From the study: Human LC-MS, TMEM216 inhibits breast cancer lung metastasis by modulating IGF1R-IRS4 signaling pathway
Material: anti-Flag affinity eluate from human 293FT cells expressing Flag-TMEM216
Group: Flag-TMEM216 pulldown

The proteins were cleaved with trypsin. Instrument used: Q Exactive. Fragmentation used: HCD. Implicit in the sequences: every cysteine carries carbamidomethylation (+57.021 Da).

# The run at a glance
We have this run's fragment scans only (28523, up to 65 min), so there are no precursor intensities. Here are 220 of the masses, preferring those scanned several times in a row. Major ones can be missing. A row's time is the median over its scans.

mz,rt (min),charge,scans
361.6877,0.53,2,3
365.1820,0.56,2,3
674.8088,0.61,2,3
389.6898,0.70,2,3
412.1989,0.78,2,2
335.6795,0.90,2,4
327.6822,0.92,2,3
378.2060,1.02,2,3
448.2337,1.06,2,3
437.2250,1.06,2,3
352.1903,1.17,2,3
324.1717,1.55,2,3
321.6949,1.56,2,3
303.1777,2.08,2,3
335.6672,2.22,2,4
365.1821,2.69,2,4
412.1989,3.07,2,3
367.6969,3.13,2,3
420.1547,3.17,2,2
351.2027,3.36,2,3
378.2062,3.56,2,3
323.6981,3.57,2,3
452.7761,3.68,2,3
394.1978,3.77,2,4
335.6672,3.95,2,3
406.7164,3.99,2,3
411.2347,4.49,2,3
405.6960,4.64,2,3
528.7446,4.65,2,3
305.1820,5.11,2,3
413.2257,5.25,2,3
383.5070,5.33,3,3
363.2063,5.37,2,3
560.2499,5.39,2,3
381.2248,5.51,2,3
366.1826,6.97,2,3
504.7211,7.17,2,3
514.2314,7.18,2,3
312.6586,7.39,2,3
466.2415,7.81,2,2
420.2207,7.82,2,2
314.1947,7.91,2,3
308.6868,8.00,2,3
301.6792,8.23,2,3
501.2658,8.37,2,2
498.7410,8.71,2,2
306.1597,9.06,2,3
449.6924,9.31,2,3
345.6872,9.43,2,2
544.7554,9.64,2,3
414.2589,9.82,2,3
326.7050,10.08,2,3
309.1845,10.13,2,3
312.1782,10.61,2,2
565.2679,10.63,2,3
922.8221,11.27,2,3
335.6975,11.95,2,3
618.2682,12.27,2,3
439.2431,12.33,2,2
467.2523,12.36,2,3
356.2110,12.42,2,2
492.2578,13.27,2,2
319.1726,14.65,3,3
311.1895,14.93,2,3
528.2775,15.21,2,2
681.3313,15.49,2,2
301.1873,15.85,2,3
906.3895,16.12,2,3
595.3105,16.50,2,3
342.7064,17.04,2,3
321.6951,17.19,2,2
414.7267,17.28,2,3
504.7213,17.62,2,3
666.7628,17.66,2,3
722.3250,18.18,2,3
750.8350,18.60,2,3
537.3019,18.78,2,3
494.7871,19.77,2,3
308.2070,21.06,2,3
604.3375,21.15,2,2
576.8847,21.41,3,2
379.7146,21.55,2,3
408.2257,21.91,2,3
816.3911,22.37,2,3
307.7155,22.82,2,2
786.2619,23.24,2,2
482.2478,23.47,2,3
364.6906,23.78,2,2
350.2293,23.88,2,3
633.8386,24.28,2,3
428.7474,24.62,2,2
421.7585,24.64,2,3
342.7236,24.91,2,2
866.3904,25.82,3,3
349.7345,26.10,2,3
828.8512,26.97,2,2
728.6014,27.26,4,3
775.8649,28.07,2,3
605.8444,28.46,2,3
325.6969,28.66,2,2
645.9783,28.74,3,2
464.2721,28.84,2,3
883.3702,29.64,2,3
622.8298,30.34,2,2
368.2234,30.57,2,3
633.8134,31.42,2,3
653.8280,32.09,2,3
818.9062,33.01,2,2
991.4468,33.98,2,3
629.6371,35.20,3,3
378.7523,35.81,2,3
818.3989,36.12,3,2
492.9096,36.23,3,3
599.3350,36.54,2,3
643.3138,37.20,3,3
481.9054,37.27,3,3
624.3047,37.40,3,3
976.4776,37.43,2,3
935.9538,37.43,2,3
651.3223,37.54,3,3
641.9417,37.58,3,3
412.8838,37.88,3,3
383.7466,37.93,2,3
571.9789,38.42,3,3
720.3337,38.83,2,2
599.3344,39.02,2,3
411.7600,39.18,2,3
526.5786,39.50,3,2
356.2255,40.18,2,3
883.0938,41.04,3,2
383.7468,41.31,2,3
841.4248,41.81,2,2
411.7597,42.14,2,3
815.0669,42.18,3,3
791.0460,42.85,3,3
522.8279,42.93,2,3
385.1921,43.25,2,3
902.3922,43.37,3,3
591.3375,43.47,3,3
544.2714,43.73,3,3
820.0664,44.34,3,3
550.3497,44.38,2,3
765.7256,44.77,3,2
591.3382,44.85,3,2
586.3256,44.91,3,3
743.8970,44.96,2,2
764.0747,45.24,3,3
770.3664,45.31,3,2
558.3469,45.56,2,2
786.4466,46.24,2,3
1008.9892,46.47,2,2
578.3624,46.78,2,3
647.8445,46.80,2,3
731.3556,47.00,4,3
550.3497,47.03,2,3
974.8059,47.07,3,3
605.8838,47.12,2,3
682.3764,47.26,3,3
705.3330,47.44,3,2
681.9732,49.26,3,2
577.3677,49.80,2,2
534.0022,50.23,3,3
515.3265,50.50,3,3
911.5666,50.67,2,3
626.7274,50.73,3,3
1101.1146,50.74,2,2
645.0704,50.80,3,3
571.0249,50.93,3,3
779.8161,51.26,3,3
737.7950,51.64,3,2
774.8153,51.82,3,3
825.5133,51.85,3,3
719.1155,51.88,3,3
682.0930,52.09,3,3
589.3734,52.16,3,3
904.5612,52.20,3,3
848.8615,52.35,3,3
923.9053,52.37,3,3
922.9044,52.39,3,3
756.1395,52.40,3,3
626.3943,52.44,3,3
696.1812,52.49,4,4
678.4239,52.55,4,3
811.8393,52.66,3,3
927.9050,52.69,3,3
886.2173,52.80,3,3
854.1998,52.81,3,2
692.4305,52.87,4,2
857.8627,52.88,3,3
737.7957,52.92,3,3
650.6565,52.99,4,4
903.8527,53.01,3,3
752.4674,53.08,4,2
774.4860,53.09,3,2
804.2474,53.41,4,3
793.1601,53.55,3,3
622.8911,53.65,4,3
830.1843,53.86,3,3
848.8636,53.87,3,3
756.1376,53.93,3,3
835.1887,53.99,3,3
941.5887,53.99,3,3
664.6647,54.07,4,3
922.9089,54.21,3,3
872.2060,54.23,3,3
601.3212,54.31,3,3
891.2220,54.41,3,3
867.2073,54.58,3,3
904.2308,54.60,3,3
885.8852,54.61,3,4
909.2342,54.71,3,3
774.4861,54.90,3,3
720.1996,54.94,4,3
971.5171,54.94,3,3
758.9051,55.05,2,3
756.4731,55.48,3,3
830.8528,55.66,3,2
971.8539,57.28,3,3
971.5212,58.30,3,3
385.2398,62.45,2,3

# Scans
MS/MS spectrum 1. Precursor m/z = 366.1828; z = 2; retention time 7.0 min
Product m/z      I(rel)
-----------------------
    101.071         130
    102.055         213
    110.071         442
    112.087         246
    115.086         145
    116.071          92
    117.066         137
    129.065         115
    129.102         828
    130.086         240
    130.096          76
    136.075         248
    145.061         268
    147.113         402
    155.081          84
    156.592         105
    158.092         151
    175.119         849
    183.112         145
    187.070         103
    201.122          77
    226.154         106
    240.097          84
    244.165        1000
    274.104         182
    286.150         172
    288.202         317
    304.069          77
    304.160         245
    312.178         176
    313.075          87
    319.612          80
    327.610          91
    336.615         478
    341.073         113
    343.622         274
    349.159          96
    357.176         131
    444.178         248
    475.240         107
Putative peptide: SGEVDPK
ID confidence: high, 90%
From: TATA-binding protein-associated factor 172 (BTAF1, O14981)
What each peak is: 244.17 y2, 129.10 y1-H2O, 147.11 y1, 145.06 b2, 130.09 y1-NH3, 102.06 imm E, 274.10 b3, 117.07 a2, 357.18 precursor-H2O^2+, 226.15 y2-H2O

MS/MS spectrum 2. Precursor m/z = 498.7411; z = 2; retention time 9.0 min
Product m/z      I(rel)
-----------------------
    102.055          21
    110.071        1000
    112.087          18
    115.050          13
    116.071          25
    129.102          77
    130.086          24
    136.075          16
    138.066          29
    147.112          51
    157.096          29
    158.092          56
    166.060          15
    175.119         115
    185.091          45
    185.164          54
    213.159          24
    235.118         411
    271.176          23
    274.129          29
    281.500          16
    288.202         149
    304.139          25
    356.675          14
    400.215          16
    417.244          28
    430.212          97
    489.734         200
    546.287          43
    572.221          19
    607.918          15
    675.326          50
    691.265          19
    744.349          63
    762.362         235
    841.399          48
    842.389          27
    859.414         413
Putative peptide: HPSEEELR
ID confidence: very high, 99%
From: Transmembrane protein 161A (TMEM161A, Q9NX61)
What each peak is: 110.07 imm H, 859.41 y7, 235.12 b2, 762.36 y6, 489.73 precursor-H2O^2+, 288.20 y2, 175.12 y1, 430.21 y7^2+, 744.35 y6-H2O, 158.09 y1-NH3, 675.33 y5, 841.40 y7-H2O, 185.09 int(PS), 546.29 y4, 157.10 int(PS-CO), 417.24 y3, 842.39 y7-NH3, 304.14 b3-H2O, 271.18 y2-NH3, 102.06 imm E, 691.27 b6-H2O, 572.22 int(PSEEE), 112.09 imm R-NH3, 400.22 y3-NH3

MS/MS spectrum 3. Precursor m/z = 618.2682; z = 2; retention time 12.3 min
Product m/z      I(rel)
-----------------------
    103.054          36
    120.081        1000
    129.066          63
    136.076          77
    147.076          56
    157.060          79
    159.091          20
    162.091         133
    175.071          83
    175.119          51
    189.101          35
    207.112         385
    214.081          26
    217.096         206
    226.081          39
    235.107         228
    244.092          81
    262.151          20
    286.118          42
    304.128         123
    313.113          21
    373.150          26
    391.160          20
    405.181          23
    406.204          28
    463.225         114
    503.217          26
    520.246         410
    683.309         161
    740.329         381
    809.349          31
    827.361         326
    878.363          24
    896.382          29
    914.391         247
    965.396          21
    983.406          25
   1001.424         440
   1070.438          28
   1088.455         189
Putative peptide: FSSSSGYGGGSSR
ID confidence: very high, 99%
From: Keratin, type I cytoskeletal 9 (KRT9, P35527) (or a close relative), a common contaminant
What each peak is: 120.08 imm F, 1001.42 y11, 520.25 y6, 207.11 a2, 740.33 y8, 827.36 y9, 914.39 y10, 235.11 b2, 217.10 b2-H2O, 1088.46 y12, 683.31 y7, 304.13 b3-H2O, 463.23 y5, 175.07 int(SS), 157.06 int(SS-H2O), 136.08 imm Y, 147.08 int(SS-CO), 175.12 y1, 809.35 y9-H2O, 896.38 y10-H2O, 1070.44 y12-H2O, 406.20 y4, 503.22 y6-NH3, 983.41 y11-H2O, 405.18 y9-H2O^2+, 262.15 y2, 391.16 b4-H2O

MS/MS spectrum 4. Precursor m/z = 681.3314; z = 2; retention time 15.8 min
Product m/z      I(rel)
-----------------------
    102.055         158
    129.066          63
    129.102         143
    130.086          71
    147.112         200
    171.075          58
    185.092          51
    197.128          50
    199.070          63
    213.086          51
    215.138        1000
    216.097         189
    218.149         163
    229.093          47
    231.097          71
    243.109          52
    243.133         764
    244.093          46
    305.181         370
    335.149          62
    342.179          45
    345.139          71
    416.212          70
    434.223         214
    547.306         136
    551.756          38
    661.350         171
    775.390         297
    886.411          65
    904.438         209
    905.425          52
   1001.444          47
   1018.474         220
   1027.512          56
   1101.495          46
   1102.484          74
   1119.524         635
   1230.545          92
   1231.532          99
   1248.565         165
Putative peptide: IETNENNLESAK
ID confidence: very high, 99%
From: Cytoskeleton-associated protein 4 (CKAP4, Q07065)
What each peak is: 215.14 a2, 243.13 b2, 1119.52 y10, 305.18 y3, 775.39 y7, 1018.47 y9, 434.22 y4, 904.44 y8, 147.11 y1, 216.10 int(TN), 661.35 y6, 1248.57 y11, 218.15 y2, 102.06 imm E, 129.10 y1-H2O, 547.31 y5, 1231.53 y11-NH3, 1230.55 y11-H2O, 231.10 int(ET), 130.09 y1-NH3, 345.14 int(ETN), 416.21 y4-H2O, 213.09 int(ET-H2O), 229.09 int(NN), 1001.44 y9-NH3, 244.09 int(NE), 342.18 int(NNL), 551.76 y10-NH3^2+

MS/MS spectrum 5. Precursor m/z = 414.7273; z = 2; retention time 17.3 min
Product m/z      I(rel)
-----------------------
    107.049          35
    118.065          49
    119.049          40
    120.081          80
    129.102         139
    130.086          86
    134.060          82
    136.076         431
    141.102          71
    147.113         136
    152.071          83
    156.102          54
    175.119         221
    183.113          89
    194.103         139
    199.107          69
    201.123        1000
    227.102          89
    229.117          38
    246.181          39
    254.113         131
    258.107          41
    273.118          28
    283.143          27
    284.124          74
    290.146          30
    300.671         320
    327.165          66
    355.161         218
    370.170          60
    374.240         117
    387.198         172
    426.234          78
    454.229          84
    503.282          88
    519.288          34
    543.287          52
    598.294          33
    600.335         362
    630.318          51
Putative peptide: DLPEGAVK
ID confidence: very high, 98%
From: Stalled ribosome sensor GCN1 (GCN1, Q92616)
What each peak is: 201.12 a2, 600.34 y6, 300.67 y6^2+, 355.16 int(PEGA), 129.10 y1-H2O, 147.11 y1, 374.24 y4, 227.10 int(PE), 503.28 y5, 130.09 y1-NH3, 454.23 int(PEGAV), 284.12 int(PEG), 199.11 int(PE-CO), 258.11 int(EGA), 246.18 y2, 229.12 b2

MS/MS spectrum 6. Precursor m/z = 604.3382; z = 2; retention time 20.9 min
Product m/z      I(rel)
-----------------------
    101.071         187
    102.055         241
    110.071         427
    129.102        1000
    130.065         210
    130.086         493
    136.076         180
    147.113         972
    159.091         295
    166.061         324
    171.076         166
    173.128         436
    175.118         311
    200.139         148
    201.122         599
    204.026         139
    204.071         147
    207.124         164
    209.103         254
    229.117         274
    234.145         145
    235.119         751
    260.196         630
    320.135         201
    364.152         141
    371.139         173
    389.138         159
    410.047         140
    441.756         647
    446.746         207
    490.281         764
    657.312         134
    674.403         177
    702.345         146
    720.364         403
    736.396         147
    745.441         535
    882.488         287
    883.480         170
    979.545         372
Putative peptide: VEPHATIAEIK
ID confidence: very high, 99%
From: Very-long-chain enoyl-CoA reductase (TECR, Q9NZ01)
What each peak is: 129.10 y1-H2O, 147.11 y1, 490.28 y9^2+, 235.12 int(PH), 441.76 y8^2+, 260.20 y2, 201.12 a2, 745.44 y7, 130.09 y1-NH3, 110.07 imm H, 979.55 y9, 882.49 y8, 229.12 b2, 209.10 int(HA), 102.06 imm E, 674.40 y6, 207.12 int(PH-CO)

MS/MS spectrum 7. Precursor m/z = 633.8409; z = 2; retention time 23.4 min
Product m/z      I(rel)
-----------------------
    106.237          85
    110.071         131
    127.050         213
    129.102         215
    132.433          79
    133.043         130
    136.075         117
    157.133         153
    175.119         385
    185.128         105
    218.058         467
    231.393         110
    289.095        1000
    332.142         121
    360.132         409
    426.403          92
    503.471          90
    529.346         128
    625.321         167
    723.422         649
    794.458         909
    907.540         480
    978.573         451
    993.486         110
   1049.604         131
Putative peptide: CGAALAGHQLIR
ID confidence: very high, 99%
From: DNA-dependent protein kinase catalytic subunit (PRKDC, P78527)
What each peak is: 289.10 b3, 794.46 y7, 723.42 y6, 907.54 y8, 218.06 b2, 978.57 y9, 360.13 b4, 175.12 y1, 625.32 precursor-NH3^2+, 157.13 int(AL-CO), 110.07 imm H, 1049.60 y10, 133.04 a1, 529.35 y4, 185.13 int(AL)

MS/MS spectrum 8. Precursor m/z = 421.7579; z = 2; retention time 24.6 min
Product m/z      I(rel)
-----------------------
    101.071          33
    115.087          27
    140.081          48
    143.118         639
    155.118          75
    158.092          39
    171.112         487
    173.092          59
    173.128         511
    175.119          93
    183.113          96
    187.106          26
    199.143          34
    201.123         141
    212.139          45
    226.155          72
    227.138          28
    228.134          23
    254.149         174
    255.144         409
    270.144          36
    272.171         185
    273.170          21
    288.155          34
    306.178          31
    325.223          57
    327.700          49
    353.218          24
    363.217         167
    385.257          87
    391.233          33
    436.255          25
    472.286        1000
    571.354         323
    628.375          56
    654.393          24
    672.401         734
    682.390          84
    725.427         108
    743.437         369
Putative peptide: VATVSLPR
ID confidence: very high, 99%
From: Trypsin (P00761, Sus scrofa), a common contaminant
What each peak is: 472.29 y4, 672.40 y6, 143.12 a2, 173.13 int(TV-CO), 171.11 b2, 255.14 y2-NH3, 743.44 y7, 272.17 y2, 254.15 b3-H2O, 363.22 y7-H2O^2+, 201.12 int(TV), 725.43 y7-H2O, 183.11 int(TV-H2O), 175.12 y1, 385.26 y3, 173.09 int(AT), 327.70 y6-H2O^2+, 158.09 y1-NH3, 270.14 int(TVS-H2O), 288.16 int(TVS), 187.11 int(VS), 654.39 y6-H2O, 353.22 b4-H2O, 228.13 y4-NH3^2+

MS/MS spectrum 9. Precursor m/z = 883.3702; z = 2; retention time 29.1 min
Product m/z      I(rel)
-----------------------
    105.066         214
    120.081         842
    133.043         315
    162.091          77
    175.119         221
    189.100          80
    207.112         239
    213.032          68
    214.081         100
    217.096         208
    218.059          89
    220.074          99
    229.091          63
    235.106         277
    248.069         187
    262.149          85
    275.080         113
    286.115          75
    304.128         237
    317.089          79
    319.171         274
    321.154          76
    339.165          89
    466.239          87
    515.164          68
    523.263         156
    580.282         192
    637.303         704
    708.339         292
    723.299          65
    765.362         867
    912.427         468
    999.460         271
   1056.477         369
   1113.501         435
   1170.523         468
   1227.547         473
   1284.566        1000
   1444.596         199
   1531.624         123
Putative peptide: FSSCGGGGGSFGAGGGFGSR
ID confidence: very high, 99%
From: Keratin, type II cytoskeletal 1 (KRT1, P04264) (or a close relative), a common contaminant
What each peak is: 1284.57 y16, 765.36 y9, 120.08 imm F, 637.30 y7, 1227.55 y15, 912.43 y10, 1170.52 y14, 1113.50 y13, 1056.48 y12, 133.04 imm C(cam), 708.34 y8, 235.11 b2, 319.17 y3, 999.46 y11, 207.11 a2, 304.13 b3-H2O, 175.12 y1, 217.10 b2-H2O, 1444.60 y17, 580.28 y6, 248.07 int(SC), 523.26 y5, 1531.62 y18, 275.08 int(CGG), 220.07 int(SC-CO), 218.06 int(CG), 466.24 y4, 262.15 y2, 229.09 int(GGGG)

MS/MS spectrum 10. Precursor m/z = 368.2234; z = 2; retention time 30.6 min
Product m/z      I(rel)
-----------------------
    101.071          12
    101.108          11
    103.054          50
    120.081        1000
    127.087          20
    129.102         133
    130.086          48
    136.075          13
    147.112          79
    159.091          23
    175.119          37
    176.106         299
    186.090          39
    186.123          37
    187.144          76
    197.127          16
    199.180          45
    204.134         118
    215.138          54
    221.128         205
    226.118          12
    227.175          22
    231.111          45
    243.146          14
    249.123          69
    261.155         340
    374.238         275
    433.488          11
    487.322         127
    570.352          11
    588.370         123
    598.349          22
Putative peptide: FTILGGK
ID confidence: very high, 99%
From: ATP-dependent zinc metalloprotease YME1L1 (YME1L1, Q96TA2)
What each peak is: 120.08 imm F, 261.16 y3, 374.24 y4, 221.13 a2, 129.10 y1-H2O, 487.32 y5, 588.37 y6, 204.13 y2, 147.11 y1, 187.14 int(TI-CO), 249.12 b2, 215.14 int(TI), 130.09 y1-NH3, 199.18 int(IL-CO), 231.11 b2-H2O, 186.12 y2-H2O, 227.18 int(IL), 197.13 int(TI-H2O), 243.15 y3-H2O, 101.11 imm K

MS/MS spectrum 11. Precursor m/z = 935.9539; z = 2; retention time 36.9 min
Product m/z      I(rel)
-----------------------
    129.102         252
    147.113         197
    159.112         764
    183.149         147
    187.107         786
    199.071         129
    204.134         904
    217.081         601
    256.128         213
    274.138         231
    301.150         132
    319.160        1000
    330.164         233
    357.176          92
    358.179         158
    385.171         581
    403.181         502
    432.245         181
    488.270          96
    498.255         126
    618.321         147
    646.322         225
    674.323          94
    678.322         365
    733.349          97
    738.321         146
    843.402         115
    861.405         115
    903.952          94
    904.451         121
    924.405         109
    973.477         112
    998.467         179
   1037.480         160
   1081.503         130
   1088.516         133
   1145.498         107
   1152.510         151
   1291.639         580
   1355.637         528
Putative peptide: SVSELPIM[Oxidation]HQDWLN[Deamidated]GK
ID confidence: very high, 99%
What each peak is: 319.16 y3, 204.13 y2, 187.11 b2, 159.11 a2, 217.08 int(SE), 385.17 b4-H2O, 1291.64 y11-CH4SO, 1355.64 y11, 403.18 b4, 678.32 y11^2+, 129.10 y1-H2O, 330.16 int(SEL), 274.14 b3, 646.32 y11-CH4SO^2+, 256.13 b3-H2O, 147.11 y1, 432.25 y4, 998.47 y8, 358.18 int(PIM[Oxidation]), 618.32 y5, 738.32 int(PIM[Oxidation]HQD), 301.15 y3-H2O, 1081.50 y9-CH4SO, 199.07 int(SE-H2O), 498.26 b5-H2O, 904.45 precursor-CH4SO^2+ M+1, 843.40 y7-H2O, 861.41 y7, 1145.50 y9, 733.35 y6, 903.95 precursor-CH4SO^2+

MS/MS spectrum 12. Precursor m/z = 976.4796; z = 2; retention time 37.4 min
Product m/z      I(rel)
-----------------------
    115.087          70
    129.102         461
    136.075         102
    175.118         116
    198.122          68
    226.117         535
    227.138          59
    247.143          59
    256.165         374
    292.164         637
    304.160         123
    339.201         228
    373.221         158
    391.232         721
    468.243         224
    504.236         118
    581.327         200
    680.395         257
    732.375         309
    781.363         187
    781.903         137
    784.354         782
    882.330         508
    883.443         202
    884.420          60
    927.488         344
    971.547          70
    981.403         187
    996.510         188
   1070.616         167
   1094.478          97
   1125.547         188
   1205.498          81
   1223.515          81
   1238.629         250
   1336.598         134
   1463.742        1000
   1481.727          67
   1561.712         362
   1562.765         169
Putative peptide: YKVPQLEIVPNS[Phospho]AEER
ID confidence: very high, 98%
From: Alpha-S1-casein (CSN1S1, P02662, Bos taurus), a common contaminant
What each peak is: 1463.74 y13-H3PO4, 784.35 y7-H3PO4, 391.23 b3, 292.16 b2, 226.12 int(PQ), 882.33 y7, 1561.71 y13, 927.49 precursor-H3PO4^2+, 732.38 y13-H3PO4^2+, 680.40 int(PQLEIV), 1238.63 y11-H3PO4, 339.20 int(PQL), 468.24 int(PQLE), 581.33 int(PQLEI), 1125.55 y10-H3PO4, 996.51 y9-H3PO4, 781.36 y13^2+, 981.40 y8, 1070.62 b9, 373.22 b3-H2O, 781.90 y14-H3PO4^2+, 1336.60 y11, 304.16 y2, 504.24 y4, 175.12 y1, 136.08 imm Y, 1094.48 y9, 1223.52 y10, 1205.50 y10-H2O, 971.55 b8, 198.12 int(PQ-CO)

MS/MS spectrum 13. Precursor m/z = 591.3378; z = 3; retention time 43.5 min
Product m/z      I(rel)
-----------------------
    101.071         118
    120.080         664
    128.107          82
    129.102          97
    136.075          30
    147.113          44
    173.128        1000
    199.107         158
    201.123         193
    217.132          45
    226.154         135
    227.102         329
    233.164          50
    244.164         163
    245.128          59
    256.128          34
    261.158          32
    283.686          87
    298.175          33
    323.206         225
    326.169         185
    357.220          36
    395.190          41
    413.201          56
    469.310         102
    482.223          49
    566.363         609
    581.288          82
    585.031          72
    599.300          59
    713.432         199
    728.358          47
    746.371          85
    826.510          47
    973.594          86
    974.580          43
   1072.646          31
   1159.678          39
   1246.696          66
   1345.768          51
Putative peptide: TVPEVSSVFIFPPKPK
ID confidence: very high, 99%
What each peak is: 173.13 a2, 120.08 imm F, 566.36 y5, 227.10 int(PE), 323.21 int(PPK), 713.43 y6, 201.12 b2, 326.17 int(VPE), 244.16 y2, 199.11 int(PE-CO), 226.15 y2-H2O, 469.31 y4, 129.10 y1-H2O, 283.69 y5^2+, 973.59 y8, 1246.70 y11, 599.30 int(PEVSSV), 245.13 int(FP), 413.20 int(PEVS), 1345.77 y12, 233.16 int(FI-CO), 826.51 y7, 217.13 int(FP-CO), 147.11 y1, 1159.68 y10, 357.22 y6^2+, 298.18 b3, 261.16 int(FI), 1072.65 y9

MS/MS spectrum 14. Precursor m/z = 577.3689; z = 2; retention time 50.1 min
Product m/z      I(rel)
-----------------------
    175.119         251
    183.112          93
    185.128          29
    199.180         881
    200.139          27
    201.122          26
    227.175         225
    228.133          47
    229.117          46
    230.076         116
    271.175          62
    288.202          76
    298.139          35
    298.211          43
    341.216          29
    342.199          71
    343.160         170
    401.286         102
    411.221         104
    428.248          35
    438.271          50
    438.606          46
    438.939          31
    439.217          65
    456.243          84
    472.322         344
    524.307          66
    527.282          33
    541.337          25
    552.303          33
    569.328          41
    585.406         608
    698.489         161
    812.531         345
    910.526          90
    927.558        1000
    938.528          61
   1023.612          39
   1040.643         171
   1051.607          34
Putative peptide: LLDNLLALIR
ID confidence: very high, 99%
From: Exportin-5 (XPO5, Q9HAV4)
What each peak is: 927.56 y8, 199.18 a2, 585.41 y5, 812.53 y7, 472.32 y4, 175.12 y1, 227.18 b2, 1040.64 y9, 343.16 int(LDN), 698.49 y6, 230.08 int(DN), 401.29 y3, 910.53 y8-NH3, 456.24 b4, 288.20 y2, 342.20 b3, 439.22 b4-NH3, 271.18 y2-NH3, 228.13 int(NL), 229.12 int(LD), 298.21 int(LLA), 569.33 b5, 1023.61 y9-NH3, 428.25 a4, 552.30 b5-NH3, 341.22 int(NLL), 185.13 int(LA), 200.14 int(NL-CO), 201.12 int(LD-CO)

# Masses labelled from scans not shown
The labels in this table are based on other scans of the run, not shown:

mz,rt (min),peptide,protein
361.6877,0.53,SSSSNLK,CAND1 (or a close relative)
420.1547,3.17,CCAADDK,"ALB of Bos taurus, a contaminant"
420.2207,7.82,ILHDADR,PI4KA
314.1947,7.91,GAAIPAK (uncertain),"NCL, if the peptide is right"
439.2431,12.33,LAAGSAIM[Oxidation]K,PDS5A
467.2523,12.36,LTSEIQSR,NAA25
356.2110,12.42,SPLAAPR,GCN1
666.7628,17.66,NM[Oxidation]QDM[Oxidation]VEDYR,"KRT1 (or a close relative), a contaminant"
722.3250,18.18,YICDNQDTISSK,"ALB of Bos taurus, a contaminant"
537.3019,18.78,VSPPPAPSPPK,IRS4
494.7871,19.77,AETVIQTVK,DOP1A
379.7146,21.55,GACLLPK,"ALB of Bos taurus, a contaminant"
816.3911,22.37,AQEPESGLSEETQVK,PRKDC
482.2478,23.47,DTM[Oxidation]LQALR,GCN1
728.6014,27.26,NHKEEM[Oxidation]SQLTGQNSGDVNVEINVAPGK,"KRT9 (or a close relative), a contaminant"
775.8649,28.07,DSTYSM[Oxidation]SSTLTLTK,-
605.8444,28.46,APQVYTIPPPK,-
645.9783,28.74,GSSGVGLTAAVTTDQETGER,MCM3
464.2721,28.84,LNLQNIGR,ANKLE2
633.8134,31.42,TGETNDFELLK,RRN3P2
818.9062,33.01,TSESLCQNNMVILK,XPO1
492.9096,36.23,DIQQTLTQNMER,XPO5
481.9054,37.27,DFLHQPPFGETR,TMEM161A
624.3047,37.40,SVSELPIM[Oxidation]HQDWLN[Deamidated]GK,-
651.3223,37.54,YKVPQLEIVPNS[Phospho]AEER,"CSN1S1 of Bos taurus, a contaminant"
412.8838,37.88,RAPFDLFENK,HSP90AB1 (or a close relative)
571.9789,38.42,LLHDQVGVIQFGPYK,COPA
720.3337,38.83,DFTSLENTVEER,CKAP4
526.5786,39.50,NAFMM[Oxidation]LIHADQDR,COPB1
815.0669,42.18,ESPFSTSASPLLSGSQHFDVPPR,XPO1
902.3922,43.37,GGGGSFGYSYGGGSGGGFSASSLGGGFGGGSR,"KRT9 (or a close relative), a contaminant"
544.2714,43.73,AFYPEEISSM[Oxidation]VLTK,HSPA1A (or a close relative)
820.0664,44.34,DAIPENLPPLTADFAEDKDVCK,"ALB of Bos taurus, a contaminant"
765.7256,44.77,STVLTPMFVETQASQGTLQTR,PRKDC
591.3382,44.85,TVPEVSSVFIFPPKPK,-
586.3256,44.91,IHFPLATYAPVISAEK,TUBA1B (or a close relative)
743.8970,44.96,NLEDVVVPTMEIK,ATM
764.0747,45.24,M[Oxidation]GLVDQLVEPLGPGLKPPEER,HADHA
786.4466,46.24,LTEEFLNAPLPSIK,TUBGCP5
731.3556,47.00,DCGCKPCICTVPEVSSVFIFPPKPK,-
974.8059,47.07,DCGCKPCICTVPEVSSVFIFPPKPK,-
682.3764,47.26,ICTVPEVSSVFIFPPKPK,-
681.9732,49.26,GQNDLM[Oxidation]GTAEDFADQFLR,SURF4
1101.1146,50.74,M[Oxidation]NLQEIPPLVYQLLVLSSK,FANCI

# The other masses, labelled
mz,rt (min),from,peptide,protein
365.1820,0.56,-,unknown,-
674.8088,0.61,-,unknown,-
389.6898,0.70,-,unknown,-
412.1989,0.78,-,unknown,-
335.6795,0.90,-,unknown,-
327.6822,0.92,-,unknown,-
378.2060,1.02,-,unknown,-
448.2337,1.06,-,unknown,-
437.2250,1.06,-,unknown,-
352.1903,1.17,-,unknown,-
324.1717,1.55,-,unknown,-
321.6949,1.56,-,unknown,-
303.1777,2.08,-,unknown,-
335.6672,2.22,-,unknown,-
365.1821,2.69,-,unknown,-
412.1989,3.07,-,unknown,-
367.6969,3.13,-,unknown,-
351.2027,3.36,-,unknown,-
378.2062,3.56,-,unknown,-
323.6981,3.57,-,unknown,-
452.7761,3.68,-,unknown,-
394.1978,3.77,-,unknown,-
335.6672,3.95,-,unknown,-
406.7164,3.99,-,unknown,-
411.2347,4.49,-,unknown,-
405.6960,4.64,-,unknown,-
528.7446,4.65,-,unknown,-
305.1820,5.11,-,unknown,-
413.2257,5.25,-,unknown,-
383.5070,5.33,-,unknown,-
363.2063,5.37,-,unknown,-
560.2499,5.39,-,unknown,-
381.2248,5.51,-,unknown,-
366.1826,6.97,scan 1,SGEVDPK,BTAF1
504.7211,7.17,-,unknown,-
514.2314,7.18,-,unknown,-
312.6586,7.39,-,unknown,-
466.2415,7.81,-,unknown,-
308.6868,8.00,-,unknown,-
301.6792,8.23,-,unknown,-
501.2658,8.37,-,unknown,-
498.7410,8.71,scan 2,HPSEEELR,TMEM161A
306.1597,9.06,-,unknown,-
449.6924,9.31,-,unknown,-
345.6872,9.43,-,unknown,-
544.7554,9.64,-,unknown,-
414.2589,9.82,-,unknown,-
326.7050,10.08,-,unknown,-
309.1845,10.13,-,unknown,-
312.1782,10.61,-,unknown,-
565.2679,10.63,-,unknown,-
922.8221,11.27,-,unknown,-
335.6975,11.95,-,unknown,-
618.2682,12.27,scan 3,FSSSSGYGGGSSR,"KRT9 (or a close relative), a contaminant"
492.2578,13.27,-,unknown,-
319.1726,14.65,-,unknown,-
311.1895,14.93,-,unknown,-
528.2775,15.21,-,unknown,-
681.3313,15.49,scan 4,IETNENNLESAK,CKAP4
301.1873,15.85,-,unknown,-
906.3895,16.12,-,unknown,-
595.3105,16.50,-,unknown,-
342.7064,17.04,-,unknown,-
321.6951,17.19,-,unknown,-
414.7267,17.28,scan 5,DLPEGAVK,GCN1
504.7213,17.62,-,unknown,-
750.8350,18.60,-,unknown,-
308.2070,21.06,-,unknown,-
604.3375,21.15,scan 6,VEPHATIAEIK,TECR
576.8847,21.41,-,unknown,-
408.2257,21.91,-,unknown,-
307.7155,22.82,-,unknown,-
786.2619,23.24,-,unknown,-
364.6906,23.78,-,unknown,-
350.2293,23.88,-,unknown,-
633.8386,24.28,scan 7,CGAALAGHQLIR,PRKDC
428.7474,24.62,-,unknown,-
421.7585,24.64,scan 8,VATVSLPR,"Trypsin (P00761) of Sus scrofa, a contaminant"
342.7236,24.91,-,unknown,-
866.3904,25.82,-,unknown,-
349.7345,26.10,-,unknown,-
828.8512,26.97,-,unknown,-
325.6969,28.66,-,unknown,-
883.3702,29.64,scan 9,FSSCGGGGGSFGAGGGFGSR,"KRT1 (or a close relative), a contaminant"
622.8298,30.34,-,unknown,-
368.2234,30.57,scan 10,FTILGGK,YME1L1
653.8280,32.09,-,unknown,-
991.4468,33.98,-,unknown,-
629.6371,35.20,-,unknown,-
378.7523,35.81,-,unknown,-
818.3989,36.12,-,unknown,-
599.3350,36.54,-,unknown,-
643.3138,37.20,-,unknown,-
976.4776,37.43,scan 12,YKVPQLEIVPNS[Phospho]AEER,"CSN1S1 of Bos taurus, a contaminant"
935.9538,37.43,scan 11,SVSELPIM[Oxidation]HQDWLN[Deamidated]GK,-
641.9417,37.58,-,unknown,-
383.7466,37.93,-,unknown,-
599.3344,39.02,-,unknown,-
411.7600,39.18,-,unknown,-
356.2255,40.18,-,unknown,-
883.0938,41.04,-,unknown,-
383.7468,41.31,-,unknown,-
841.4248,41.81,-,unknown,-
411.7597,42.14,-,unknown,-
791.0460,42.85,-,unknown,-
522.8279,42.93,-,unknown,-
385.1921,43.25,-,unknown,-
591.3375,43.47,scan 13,TVPEVSSVFIFPPKPK,-
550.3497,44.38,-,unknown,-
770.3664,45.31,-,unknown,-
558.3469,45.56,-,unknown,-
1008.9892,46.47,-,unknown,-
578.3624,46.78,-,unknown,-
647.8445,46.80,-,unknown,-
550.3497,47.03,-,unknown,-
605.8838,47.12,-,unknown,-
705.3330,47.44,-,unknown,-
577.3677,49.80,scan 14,LLDNLLALIR,XPO5
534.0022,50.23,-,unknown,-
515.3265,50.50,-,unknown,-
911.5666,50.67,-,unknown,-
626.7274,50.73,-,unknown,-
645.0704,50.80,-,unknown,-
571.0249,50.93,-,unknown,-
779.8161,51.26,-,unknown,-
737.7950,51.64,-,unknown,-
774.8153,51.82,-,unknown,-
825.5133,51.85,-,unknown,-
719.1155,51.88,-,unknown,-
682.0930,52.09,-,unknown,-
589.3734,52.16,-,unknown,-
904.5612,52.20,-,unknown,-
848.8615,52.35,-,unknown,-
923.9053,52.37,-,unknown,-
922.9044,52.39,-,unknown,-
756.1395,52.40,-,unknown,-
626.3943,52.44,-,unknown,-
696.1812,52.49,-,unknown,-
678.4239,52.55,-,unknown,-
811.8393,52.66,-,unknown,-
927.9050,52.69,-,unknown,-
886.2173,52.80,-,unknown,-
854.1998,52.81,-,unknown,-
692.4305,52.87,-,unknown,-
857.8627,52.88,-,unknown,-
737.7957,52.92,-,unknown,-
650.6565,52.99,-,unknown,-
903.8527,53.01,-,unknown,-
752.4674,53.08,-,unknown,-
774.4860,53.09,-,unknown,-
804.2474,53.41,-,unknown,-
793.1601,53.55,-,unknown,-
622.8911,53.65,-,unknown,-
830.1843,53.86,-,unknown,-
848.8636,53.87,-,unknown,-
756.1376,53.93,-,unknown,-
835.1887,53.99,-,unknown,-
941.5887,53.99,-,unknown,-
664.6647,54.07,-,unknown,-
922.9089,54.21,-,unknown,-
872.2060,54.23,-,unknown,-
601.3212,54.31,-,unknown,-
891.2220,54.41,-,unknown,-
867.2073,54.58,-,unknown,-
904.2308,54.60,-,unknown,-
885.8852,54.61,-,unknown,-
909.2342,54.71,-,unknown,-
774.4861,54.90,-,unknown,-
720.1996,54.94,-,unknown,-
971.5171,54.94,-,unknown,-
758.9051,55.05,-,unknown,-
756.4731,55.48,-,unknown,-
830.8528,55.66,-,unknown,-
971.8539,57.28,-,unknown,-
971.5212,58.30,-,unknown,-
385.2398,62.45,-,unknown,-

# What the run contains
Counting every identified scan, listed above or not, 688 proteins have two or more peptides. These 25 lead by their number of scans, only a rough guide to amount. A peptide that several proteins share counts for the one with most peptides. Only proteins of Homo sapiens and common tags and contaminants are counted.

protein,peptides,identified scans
"Stalled ribosome sensor GCN1 (GCN1, Q92616)",187,336
"DNA-dependent protein kinase catalytic subunit (PRKDC, P78527)",197,310
"Albumin (ALB, P02769, Bos taurus), a common contaminant",77,192
"Nuclear pore complex protein Nup205 (NUP205, Q92621)",79,133
"Leucine-rich PPR motif-containing protein, mitochondrial (LRPPRC, P42704)",83,132
"Exportin-1 (XPO1, O14980)",51,118
"Trifunctional enzyme subunit alpha, mitochondrial (HADHA, P40939)",46,111
"Fanconi anemia group I protein (FANCI, Q9NVI1)",74,103
"Kinesin-like protein KIF11 (KIF11, P52732)",70,102
"Keratin, type II cytoskeletal 1 (KRT1, P04264), a common contaminant",51,101
"Serine/threonine-protein kinase mTOR (MTOR, P42345)",71,100
"Proteasome adapter and scaffold protein ECM29 (ECPAS, Q5VYK3)",72,94
"Keratin, type I cytoskeletal 9 (KRT9, P35527), a common contaminant",41,93
"Myb-binding protein 1A (MYBBP1A, Q9BQG0)",55,89
"Serine-protein kinase ATM (ATM, Q13315)",75,86
"Cullin-associated NEDD8-dissociated protein 1 (CAND1, Q86VP6)",59,86
"Heat shock protein HSP 90-beta (HSP90AB1, P08238)",44,82
"Telomere length regulation protein TEL2 homolog (TELO2, Q9Y4R8)",45,81
"Importin-5 (IPO5, O00410)",43,73
"Importin-7 (IPO7, O95373)",42,73
"Heat shock 70 kDa protein 1A (HSPA1A, P0DMV8)",39,72
"Coatomer subunit alpha (COPA, P53621)",56,71
"Exportin-5 (XPO5, Q9HAV4)",40,70
"Coatomer subunit beta (COPB1, P53618)",42,69
"Exportin-2 (CSE1L, P55060)",42,68